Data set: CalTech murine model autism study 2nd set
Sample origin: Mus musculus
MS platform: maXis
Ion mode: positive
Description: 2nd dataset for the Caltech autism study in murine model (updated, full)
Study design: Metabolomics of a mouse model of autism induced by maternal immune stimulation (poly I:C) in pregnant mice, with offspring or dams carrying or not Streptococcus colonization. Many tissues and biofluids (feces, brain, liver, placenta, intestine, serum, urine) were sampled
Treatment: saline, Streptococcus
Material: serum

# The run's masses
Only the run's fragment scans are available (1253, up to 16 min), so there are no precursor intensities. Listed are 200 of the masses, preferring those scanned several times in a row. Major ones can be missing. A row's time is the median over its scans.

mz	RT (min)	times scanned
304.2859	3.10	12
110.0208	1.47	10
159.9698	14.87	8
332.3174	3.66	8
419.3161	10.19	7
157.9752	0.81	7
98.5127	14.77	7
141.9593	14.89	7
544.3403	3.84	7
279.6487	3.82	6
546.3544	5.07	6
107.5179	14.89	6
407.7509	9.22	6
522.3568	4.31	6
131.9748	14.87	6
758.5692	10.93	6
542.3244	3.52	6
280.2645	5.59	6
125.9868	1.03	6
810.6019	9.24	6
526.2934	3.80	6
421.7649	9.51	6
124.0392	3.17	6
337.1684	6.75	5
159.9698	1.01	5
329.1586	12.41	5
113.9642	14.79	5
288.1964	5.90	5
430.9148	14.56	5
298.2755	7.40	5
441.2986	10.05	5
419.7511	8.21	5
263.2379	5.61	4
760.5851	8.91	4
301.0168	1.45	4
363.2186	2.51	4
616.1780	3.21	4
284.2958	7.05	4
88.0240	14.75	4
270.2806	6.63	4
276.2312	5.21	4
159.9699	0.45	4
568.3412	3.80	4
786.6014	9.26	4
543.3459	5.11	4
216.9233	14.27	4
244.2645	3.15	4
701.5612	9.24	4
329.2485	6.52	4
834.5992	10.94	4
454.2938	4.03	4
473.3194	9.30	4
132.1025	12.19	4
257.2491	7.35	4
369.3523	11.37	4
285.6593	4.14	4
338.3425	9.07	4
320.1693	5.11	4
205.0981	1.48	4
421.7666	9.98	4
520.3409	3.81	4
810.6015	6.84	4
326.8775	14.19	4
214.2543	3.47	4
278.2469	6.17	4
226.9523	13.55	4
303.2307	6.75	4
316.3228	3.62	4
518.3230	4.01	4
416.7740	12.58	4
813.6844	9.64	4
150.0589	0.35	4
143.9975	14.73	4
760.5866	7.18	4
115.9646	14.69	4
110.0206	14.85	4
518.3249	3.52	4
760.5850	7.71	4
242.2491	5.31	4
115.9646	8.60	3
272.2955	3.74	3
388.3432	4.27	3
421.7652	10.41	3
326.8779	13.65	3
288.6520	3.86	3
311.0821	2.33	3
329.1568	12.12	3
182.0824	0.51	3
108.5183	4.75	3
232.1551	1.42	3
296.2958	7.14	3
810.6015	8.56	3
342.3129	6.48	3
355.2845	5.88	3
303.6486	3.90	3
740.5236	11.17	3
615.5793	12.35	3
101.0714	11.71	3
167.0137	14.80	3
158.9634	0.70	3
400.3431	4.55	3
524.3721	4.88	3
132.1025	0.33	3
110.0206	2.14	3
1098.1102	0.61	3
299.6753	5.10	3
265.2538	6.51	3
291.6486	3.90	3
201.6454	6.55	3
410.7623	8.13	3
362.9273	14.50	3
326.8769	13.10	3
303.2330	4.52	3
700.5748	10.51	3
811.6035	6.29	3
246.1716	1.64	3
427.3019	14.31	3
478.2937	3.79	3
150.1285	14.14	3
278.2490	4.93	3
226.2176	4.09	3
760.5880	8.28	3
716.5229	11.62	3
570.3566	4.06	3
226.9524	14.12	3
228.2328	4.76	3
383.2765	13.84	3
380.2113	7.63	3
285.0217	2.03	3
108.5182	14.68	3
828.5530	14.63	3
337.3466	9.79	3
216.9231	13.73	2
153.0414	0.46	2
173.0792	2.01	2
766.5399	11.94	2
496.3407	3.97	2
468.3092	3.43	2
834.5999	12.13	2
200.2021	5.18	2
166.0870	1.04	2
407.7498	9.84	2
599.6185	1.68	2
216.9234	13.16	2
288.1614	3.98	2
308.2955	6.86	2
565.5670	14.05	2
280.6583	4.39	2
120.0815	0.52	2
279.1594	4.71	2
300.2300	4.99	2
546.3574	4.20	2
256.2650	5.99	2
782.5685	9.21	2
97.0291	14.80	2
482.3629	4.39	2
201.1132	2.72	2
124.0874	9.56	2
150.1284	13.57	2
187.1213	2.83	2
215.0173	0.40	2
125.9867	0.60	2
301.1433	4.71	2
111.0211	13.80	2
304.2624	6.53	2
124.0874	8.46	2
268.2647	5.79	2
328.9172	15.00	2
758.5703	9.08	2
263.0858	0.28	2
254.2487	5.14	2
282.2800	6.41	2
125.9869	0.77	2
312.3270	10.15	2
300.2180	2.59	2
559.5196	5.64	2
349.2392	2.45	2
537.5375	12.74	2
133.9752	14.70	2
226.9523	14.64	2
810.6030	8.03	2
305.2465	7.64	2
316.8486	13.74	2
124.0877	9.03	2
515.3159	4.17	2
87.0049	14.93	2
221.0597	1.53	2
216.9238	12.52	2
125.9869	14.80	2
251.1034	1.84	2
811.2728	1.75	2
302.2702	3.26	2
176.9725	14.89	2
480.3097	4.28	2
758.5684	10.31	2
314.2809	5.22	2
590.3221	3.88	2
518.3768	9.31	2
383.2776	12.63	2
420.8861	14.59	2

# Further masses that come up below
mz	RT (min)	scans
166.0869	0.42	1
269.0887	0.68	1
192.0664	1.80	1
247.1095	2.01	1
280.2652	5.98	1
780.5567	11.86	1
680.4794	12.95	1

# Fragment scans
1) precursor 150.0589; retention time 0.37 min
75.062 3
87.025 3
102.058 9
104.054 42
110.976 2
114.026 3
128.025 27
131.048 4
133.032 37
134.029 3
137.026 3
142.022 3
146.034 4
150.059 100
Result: Likely Methionine, CSCCC(N)C(=O)O (C5H11NO2S, [M+H]+). Estimated probability 0.90. Likely class: Carboxylic acids and derivatives.
Peak assignments: 150.059 precursor | 133.032 C5H9O2S+ loss of NH3 | 104.054 C4H10NS+ loss of CH2O2 | 87.025 C4H7S+ loss of CH5NO2
Chance of each structure for C5H11NO2S [M+H]+: Methionine, CSCCC(N)C(=O)O 0.90 | something else 0.10

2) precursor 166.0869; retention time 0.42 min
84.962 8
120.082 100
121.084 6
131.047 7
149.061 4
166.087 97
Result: [M+H]+ of C9H11NO2; best candidate, uncertain: Phenylalanine, NC(Cc1ccccc1)C(=O)O. This scan alone may not settle the call. Estimated probability 0.55.
Peak assignments: 166.087 precursor | 149.061 C9H9O2+ loss of NH3 | 120.082 C8H10N+ loss of CH2O2
Chance of each structure for C9H11NO2 [M+H]+: Phenylalanine, NC(Cc1ccccc1)C(=O)O 0.55 | something else 0.45

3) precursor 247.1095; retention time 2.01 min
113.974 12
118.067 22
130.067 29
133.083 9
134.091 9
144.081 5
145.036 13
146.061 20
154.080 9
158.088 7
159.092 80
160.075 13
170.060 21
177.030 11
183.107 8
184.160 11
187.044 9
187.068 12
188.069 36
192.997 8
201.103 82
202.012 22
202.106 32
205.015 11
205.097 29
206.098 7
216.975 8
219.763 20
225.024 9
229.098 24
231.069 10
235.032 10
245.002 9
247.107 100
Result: [M+H]+ of C13H14N2O3; best candidate, uncertain: N-Acetyltryptophan, CC(=O)NC(Cc1c[nH]c2ccccc12)C(=O)O. Estimated probability 0.58. Likely class: Carboxylic acids and derivatives.
Peak assignments: 247.107 precursor | 229.098 C13H13N2O2+ loss of H2O | 205.097 C11H13N2O2+ loss of C2H2O | 201.103 C12H13N2O+ loss of CH2O2 | 188.069 C11H10NO2+ loss of C2H5NO | 177.030 C8H5N2O3+ loss of C5H10 | 170.060 C11H8NO+ loss of C2H7NO2 | 160.075 C10H10NO+ loss of C3H5NO2 | 159.092 C10H11N2+ loss of C3H4O3 | 146.061 C9H8NO+ loss of C4H7NO2 | 144.081 C10H10N+ loss of C3H5NO3
Chance of each structure for C13H14N2O3 [M+H]+: N-Acetyltryptophan, CC(=O)NC(Cc1c[nH]c2ccccc12)C(=O)O 0.58 | something else 0.42

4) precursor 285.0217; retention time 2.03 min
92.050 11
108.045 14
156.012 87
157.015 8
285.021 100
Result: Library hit: Sulfachloropyridazine; C10H9ClN4O2S; [M+H]+; Nc1ccc(S(=O)(=O)Nc2ccc(Cl)nn2)cc1. Ambiguous: Sulfaclozine (Nc1ccc(S(=O)(=O)Nc2cncc(Cl)n2)cc1) fits too. Compound class: Benzenoids / Benzene and substituted derivatives.
Peak assignments: 285.021 precursor | 156.012 C6H6NO2S+ loss of C4H4ClN3 | 108.045 C6H6NO+ loss of C4H4ClN3OS | 92.050 C6H6N+ loss of C4H4ClN3O2S

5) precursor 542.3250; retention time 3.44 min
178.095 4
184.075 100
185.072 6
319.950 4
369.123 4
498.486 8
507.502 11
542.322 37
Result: Level 3: LPC 20:5 | C28H48NO7P | [M+H]+.

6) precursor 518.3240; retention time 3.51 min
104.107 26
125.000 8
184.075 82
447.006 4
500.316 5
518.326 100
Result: [M+H]+ of LPC 18:3, C26H48NO7P (rule-based lipid annotation).
Peak assignments: 518.326 precursor | 500.316 C26H47NO6P+ loss of H2O | 184.075 C12H10NO+ | 125.000 C2H6O4P+ | 104.107 C5H14NO+

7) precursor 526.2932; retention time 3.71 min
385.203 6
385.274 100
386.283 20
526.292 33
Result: LPE 22:6, C27H44NO7P, [M+H]+; lysophosphatidylethanolamine by its class-specific fragments.
Peak assignments: 386.283 C21H41NO3P+ loss of C6H4O4 | 385.274 C25H37O3+ loss of C2H8NO4P

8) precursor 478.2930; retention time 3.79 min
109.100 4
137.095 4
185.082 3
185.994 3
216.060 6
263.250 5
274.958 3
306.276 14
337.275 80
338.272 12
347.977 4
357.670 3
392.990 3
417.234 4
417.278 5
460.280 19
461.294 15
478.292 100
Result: LPE 18:2, C23H44NO7P, [M+H]+; lysophosphatidylethanolamine by its class-specific fragments.
Peak assignments: 478.292 precursor | 460.280 C23H43NO6P+ loss of H2O | 417.278 C22H42O5P+ loss of CH3NO2 | 338.272 C20H36NO3+ loss of C3H9O4P | 337.275 C21H37O3+ loss of C2H8NO4P | 185.994 C6H5NO4P+ | 185.082 C9H13O4+ | 137.095 C9H13O+ | 109.100 C8H13+

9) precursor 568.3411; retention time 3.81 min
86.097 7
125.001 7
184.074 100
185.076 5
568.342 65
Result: lysophosphatidylcholine; LPC 22:6; C30H50NO7P; [M+H]+.
Peak assignments: 568.342 precursor | 184.074 C5H15NO4P+ | 125.001 C2H6O4P+ | 86.097 C5H12N+

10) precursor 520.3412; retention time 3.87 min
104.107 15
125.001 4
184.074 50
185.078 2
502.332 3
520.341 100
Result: Fragments are those of a lysophosphatidylcholine. Mass fits LPC 18:2, C26H50NO7P, as [M+H]+. The chain is known only by its carbons and double bonds.
Peak assignments: 520.341 precursor | 502.332 C26H49NO6P+ loss of H2O | 184.074 C5H15NO4P+ | 125.001 C2H6O4P+ | 104.107 C5H14NO+

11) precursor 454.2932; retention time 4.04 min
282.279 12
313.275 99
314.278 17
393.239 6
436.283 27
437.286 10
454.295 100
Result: Level 3: LPE 16:0 | C21H44NO7P | [M+H]+.
Peak assignments: 454.295 precursor | 436.283 C21H43NO6P+ loss of H2O | 393.239 C19H38O6P+ loss of C2H7NO | 313.275 C19H37O3+ loss of C2H8NO4P | 282.279 C18H36NO+ loss of C3H9O6P

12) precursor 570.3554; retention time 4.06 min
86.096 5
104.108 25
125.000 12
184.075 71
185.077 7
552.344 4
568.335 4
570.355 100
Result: LPC 22:5, C30H52NO7P, [M+H]+; lysophosphatidylcholine by its class-specific fragments.
Peak assignments: 570.355 precursor | 552.344 C30H51NO6P+ loss of H2O | 125.000 C2H6O4P+ | 104.108 C5H14NO+ | 86.096 C5H12N+

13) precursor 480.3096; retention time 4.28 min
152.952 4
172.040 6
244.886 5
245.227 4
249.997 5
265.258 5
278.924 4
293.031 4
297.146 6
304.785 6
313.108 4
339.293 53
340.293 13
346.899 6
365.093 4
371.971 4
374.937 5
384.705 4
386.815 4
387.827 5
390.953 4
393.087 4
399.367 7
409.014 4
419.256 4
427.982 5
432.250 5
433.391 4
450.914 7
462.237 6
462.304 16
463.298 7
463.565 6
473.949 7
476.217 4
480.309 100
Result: [M+H]+ of LPE 18:1, C23H46NO7P (rule-based lipid annotation).
Peak assignments: 480.309 precursor | 432.250 C21H39NO6P+ | 419.256 C21H40O6P+ loss of C2H7NO | 297.146 C12H26O6P+ loss of C11H21NO | 245.227 C18H29+ | 172.040 C10H6NO2+

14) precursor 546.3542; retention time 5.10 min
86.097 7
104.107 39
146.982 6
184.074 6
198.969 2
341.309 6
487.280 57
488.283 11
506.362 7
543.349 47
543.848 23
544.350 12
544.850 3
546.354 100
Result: Probably LPC 18:0, C26H54NO7P, as [M+Na]+. Estimated probability 0.86.
Peak assignments: 546.354 precursor | 487.280 C23H45NaO7P+ loss of C3H9N | 341.309 C24H39N+• | 146.982 C2H5NaO4P+ | 104.107 C5H14NO+ | 86.097 C5H12N+

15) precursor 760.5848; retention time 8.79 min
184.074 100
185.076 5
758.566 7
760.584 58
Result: Level 3: PC 34:1 | C42H82NO8P | [M+H]+.
Peak assignments: 760.584 precursor | 184.074 C5H15NO4P+

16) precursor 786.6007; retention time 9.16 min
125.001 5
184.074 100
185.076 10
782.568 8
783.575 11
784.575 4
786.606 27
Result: [M+H]+ of PC 36:2, C44H84NO8P (rule-based lipid annotation).
Peak assignments: 786.606 precursor | 184.074 C5H15NO4P+ | 125.001 C2H6O4P+

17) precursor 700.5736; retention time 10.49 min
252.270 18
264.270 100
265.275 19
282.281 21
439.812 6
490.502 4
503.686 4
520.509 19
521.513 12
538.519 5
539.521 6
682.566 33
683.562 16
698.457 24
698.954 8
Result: Lipid: HexCer 18:1;O2/16:0 (C40H77NO8, [M+H]+).
Peak assignments: 682.566 C40H76NO7+ loss of H2O | 539.521 C38H67O+ | 538.519 C34H68NO3+ loss of C6H10O5 | 521.513 C38H65+ | 520.509 C34H66NO2+ loss of C6H12O6 | 490.502 C33H64NO+ | 282.281 C18H36NO+ | 264.270 C18H34N+ | 252.270 C17H34N+

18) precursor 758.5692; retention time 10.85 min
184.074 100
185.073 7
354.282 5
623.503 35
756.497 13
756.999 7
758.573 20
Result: Fragments are those of a phosphatidylcholine. Mass fits PC 34:2, C42H80NO8P, as [M+H]+.
Peak assignments: 758.573 precursor | 354.282 C24H36NO+ | 184.074 C5H15NO4P+

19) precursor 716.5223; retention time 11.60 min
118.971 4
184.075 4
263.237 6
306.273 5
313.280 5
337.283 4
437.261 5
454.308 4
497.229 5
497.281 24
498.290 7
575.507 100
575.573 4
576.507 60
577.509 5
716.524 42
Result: PE 34:2, C39H74NO8P, [M+H]+; phosphatidylethanolamine by its class-specific fragments.
Peak assignments: 716.524 precursor | 575.507 C37H67O4+ loss of C2H8NO4P | 454.308 C25H45NO4P+ | 263.237 C18H31O+

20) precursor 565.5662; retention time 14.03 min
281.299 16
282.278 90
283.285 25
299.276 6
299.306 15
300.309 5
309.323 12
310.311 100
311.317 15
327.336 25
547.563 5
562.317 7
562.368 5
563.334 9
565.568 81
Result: [M+H]+ of C36H72N2O2; probably N-[2-(hexadecanoylamino)ethyl]octadecanamide, CCCCCCCCCCCCCCCCCC(=O)NCCNC(=O)CCCCCCCCCCCCCCC or a near isomer. Estimated probability 0.74. Likely class: Fatty Acyls. This scan alone may not settle the call.
Peak assignments: 565.568 precursor | 327.336 C20H43N2O+ | 310.311 C20H40NO+ | 299.306 C18H39N2O+ | 299.276 C22H35+ | 282.278 C18H36NO+

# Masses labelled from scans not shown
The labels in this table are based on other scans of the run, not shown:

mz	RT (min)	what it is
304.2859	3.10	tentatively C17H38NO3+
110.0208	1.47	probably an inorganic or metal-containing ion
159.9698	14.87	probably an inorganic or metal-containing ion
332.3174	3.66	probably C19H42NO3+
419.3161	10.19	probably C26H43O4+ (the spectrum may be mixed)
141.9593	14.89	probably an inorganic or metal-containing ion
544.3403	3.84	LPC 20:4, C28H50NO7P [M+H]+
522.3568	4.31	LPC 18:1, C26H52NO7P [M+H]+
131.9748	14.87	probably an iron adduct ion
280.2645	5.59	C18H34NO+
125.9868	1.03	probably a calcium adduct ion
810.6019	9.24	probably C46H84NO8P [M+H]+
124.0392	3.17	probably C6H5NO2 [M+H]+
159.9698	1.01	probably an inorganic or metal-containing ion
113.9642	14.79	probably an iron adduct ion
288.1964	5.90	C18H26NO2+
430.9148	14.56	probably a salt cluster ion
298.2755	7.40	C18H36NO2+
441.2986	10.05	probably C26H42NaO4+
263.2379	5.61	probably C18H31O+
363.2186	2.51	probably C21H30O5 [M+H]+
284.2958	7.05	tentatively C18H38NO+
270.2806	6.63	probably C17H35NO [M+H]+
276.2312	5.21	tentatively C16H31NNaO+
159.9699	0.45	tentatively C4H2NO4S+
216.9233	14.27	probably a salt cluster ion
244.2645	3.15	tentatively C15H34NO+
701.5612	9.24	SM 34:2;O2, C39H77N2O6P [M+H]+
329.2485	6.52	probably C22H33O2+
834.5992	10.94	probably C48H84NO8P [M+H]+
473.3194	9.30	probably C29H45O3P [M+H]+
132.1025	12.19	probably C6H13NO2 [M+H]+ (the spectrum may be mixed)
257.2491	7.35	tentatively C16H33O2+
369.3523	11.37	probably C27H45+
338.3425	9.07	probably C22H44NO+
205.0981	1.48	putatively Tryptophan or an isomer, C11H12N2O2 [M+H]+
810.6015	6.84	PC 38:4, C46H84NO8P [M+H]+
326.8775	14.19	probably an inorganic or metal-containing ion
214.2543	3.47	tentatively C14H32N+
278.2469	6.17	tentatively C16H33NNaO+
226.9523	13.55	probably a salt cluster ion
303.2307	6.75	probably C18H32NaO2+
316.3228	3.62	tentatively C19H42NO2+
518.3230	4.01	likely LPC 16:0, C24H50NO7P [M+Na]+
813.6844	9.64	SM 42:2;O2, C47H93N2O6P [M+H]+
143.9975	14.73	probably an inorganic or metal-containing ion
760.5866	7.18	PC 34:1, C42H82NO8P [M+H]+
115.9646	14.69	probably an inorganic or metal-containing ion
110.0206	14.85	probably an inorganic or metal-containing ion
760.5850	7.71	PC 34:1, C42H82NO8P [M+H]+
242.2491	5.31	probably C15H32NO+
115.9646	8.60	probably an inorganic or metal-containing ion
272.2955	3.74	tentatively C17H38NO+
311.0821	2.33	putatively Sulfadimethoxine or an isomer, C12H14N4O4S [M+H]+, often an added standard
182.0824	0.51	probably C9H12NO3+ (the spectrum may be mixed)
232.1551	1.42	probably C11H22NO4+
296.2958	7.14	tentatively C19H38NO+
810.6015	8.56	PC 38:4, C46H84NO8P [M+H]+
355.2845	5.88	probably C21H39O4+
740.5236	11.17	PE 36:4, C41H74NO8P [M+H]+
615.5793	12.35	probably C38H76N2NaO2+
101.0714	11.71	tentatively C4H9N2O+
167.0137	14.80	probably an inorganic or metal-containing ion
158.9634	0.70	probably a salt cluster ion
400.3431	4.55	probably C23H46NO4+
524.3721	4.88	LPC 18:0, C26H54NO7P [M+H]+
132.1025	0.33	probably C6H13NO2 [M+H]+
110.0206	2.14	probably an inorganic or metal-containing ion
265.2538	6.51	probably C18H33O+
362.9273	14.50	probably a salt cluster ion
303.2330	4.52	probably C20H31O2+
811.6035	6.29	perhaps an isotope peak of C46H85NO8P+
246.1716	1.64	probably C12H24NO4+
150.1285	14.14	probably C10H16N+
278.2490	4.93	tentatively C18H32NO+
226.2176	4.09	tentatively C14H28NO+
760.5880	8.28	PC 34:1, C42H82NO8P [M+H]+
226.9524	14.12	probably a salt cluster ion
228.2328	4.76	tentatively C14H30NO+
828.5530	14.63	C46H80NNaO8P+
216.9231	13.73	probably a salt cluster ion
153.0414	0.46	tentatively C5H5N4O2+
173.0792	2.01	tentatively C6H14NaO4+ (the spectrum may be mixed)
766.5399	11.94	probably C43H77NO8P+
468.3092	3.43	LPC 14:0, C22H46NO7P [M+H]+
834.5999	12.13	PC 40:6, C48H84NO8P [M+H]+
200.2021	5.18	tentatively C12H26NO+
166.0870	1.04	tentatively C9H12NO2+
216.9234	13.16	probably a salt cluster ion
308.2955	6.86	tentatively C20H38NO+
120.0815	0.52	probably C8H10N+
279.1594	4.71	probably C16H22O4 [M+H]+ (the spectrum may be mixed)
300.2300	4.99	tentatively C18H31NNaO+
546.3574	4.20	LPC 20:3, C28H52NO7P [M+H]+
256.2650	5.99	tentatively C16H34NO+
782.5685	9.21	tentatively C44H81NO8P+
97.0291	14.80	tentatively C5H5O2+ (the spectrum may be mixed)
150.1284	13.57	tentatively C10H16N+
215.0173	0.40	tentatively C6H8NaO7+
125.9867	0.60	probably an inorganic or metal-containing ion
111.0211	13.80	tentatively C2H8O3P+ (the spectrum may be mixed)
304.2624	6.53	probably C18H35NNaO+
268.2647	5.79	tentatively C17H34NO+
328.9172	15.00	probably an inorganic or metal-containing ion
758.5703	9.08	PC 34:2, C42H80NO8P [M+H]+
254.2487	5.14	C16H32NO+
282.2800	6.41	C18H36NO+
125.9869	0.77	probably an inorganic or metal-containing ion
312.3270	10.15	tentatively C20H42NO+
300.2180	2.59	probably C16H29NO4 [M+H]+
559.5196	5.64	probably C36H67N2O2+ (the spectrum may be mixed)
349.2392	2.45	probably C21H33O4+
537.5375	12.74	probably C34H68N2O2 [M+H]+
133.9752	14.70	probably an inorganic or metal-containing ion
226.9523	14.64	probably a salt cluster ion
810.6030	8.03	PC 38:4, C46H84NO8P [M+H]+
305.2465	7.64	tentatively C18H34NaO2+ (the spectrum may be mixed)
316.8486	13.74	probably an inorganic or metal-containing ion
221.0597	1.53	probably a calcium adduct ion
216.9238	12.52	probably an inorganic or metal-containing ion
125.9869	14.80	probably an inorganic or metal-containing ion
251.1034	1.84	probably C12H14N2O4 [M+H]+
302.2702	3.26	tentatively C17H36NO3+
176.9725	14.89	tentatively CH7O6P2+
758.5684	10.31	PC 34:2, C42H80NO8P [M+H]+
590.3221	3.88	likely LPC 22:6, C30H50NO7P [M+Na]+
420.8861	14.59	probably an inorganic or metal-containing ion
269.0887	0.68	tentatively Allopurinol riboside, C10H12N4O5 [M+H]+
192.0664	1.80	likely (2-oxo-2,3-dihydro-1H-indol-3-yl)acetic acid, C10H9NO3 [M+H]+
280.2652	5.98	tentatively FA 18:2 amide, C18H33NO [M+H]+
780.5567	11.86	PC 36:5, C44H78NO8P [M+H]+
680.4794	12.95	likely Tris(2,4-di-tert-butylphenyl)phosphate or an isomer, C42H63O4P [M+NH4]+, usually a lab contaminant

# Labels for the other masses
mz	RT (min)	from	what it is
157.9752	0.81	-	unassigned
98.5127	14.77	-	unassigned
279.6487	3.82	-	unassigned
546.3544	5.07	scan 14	likely LPC 18:0, C26H54NO7P [M+Na]+
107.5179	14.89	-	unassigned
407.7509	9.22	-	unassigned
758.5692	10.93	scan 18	PC 34:2, C42H80NO8P [M+H]+
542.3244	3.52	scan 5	LPC 20:5, C28H48NO7P [M+H]+
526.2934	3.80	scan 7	LPE 22:6, C27H44NO7P [M+H]+
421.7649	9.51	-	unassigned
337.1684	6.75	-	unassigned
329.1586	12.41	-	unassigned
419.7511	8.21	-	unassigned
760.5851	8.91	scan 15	PC 34:1, C42H82NO8P [M+H]+
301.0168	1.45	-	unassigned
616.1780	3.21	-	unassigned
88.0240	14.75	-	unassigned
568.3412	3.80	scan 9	LPC 22:6, C30H50NO7P [M+H]+
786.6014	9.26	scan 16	PC 36:2, C44H84NO8P [M+H]+
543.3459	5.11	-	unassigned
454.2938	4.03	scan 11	LPE 16:0, C21H44NO7P [M+H]+
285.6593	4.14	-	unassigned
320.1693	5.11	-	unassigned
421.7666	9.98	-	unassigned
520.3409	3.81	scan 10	LPC 18:2, C26H50NO7P [M+H]+
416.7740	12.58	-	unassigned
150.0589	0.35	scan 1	likely Methionine, C5H11NO2S [M+H]+
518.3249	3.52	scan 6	LPC 18:3, C26H48NO7P [M+H]+
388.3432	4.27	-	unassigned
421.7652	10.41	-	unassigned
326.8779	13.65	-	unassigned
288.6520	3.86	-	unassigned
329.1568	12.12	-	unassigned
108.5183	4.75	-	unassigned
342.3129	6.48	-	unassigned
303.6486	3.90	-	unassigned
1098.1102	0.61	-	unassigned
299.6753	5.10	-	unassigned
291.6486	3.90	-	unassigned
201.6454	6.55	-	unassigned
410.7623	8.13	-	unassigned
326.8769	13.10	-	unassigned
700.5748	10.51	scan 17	HexCer 18:1;O2/16:0, C40H77NO8 [M+H]+
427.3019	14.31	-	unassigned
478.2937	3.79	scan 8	LPE 18:2, C23H44NO7P [M+H]+
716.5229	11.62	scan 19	PE 34:2, C39H74NO8P [M+H]+
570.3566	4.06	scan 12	LPC 22:5, C30H52NO7P [M+H]+
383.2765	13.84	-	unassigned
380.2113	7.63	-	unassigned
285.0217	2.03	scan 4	putatively Sulfachloropyridazine or an isomer, C10H9ClN4O2S [M+H]+, often an added standard
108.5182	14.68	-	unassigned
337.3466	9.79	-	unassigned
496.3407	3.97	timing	probably [M+H]+ of the molecule that gives 518.3230 (likely LPC 16:0)
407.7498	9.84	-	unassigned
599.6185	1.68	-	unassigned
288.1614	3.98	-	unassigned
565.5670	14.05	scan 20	likely N-[2-(hexadecanoylamino)ethyl]octadecanamide or an isomer, C36H72N2O2 [M+H]+, usually a lab contaminant
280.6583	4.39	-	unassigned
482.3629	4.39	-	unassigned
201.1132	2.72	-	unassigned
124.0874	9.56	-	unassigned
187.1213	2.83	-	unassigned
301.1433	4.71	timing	probably [M+Na]+ of the molecule that gives 279.1594 (C16H22O4)
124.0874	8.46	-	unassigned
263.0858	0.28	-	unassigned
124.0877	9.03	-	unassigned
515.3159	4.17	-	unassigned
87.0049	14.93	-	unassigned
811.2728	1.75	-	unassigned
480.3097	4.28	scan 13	LPE 18:1, C23H46NO7P [M+H]+
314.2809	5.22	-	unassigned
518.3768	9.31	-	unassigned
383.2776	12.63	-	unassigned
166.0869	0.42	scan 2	tentatively Phenylalanine, C9H11NO2 [M+H]+
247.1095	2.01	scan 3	tentatively N-Acetyltryptophan, C13H14N2O3 [M+H]+

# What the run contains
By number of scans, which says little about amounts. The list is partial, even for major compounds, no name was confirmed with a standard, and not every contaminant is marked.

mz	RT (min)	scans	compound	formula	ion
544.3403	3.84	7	LPC 20:4	C28H50NO7P	[M+H]+
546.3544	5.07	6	likely LPC 18:0	C26H54NO7P	[M+Na]+
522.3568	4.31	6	LPC 18:1	C26H52NO7P	[M+H]+
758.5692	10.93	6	PC 34:2	C42H80NO8P	[M+H]+
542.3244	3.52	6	LPC 20:5	C28H48NO7P	[M+H]+
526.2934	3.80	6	LPE 22:6	C27H44NO7P	[M+H]+
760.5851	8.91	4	PC 34:1	C42H82NO8P	[M+H]+
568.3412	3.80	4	LPC 22:6	C30H50NO7P	[M+H]+
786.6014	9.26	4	PC 36:2	C44H84NO8P	[M+H]+
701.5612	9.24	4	SM 34:2;O2	C39H77N2O6P	[M+H]+
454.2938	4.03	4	LPE 16:0	C21H44NO7P	[M+H]+
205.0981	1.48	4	putatively Tryptophan or an isomer	C11H12N2O2	[M+H]+
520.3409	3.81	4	LPC 18:2	C26H50NO7P	[M+H]+
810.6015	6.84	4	PC 38:4	C46H84NO8P	[M+H]+
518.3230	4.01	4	likely LPC 16:0	C24H50NO7P	[M+Na]+
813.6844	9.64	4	SM 42:2;O2	C47H93N2O6P	[M+H]+
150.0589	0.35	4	likely Methionine	C5H11NO2S	[M+H]+
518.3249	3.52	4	LPC 18:3	C26H48NO7P	[M+H]+
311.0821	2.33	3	putatively Sulfadimethoxine or an isomer, often an added standard	C12H14N4O4S	[M+H]+
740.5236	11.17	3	PE 36:4	C41H74NO8P	[M+H]+
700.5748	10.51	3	HexCer 18:1;O2/16:0	C40H77NO8	[M+H]+
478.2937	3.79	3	LPE 18:2	C23H44NO7P	[M+H]+
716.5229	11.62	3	PE 34:2	C39H74NO8P	[M+H]+
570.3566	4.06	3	LPC 22:5	C30H52NO7P	[M+H]+
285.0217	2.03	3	putatively Sulfachloropyridazine or an isomer, often an added standard	C10H9ClN4O2S	[M+H]+
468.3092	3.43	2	LPC 14:0	C22H46NO7P	[M+H]+
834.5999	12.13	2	PC 40:6	C48H84NO8P	[M+H]+
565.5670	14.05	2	likely N-[2-(hexadecanoylamino)ethyl]octadecanamide or an isomer, usually a lab contaminant	C36H72N2O2	[M+H]+
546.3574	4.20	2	LPC 20:3	C28H52NO7P	[M+H]+
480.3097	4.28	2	LPE 18:1	C23H46NO7P	[M+H]+
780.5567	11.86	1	PC 36:5	C44H78NO8P	[M+H]+
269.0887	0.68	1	tentatively Allopurinol riboside	C10H12N4O5	[M+H]+
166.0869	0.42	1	tentatively Phenylalanine	C9H11NO2	[M+H]+
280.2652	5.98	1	tentatively FA 18:2 amide	C18H33NO	[M+H]+
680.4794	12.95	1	likely Tris(2,4-di-tert-butylphenyl)phosphate or an isomer, usually a lab contaminant	C42H63O4P	[M+NH4]+
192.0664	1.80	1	likely (2-oxo-2,3-dihydro-1H-indol-3-yl)acetic acid	C10H9NO3	[M+H]+
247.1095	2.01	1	tentatively N-Acetyltryptophan	C13H14N2O3	[M+H]+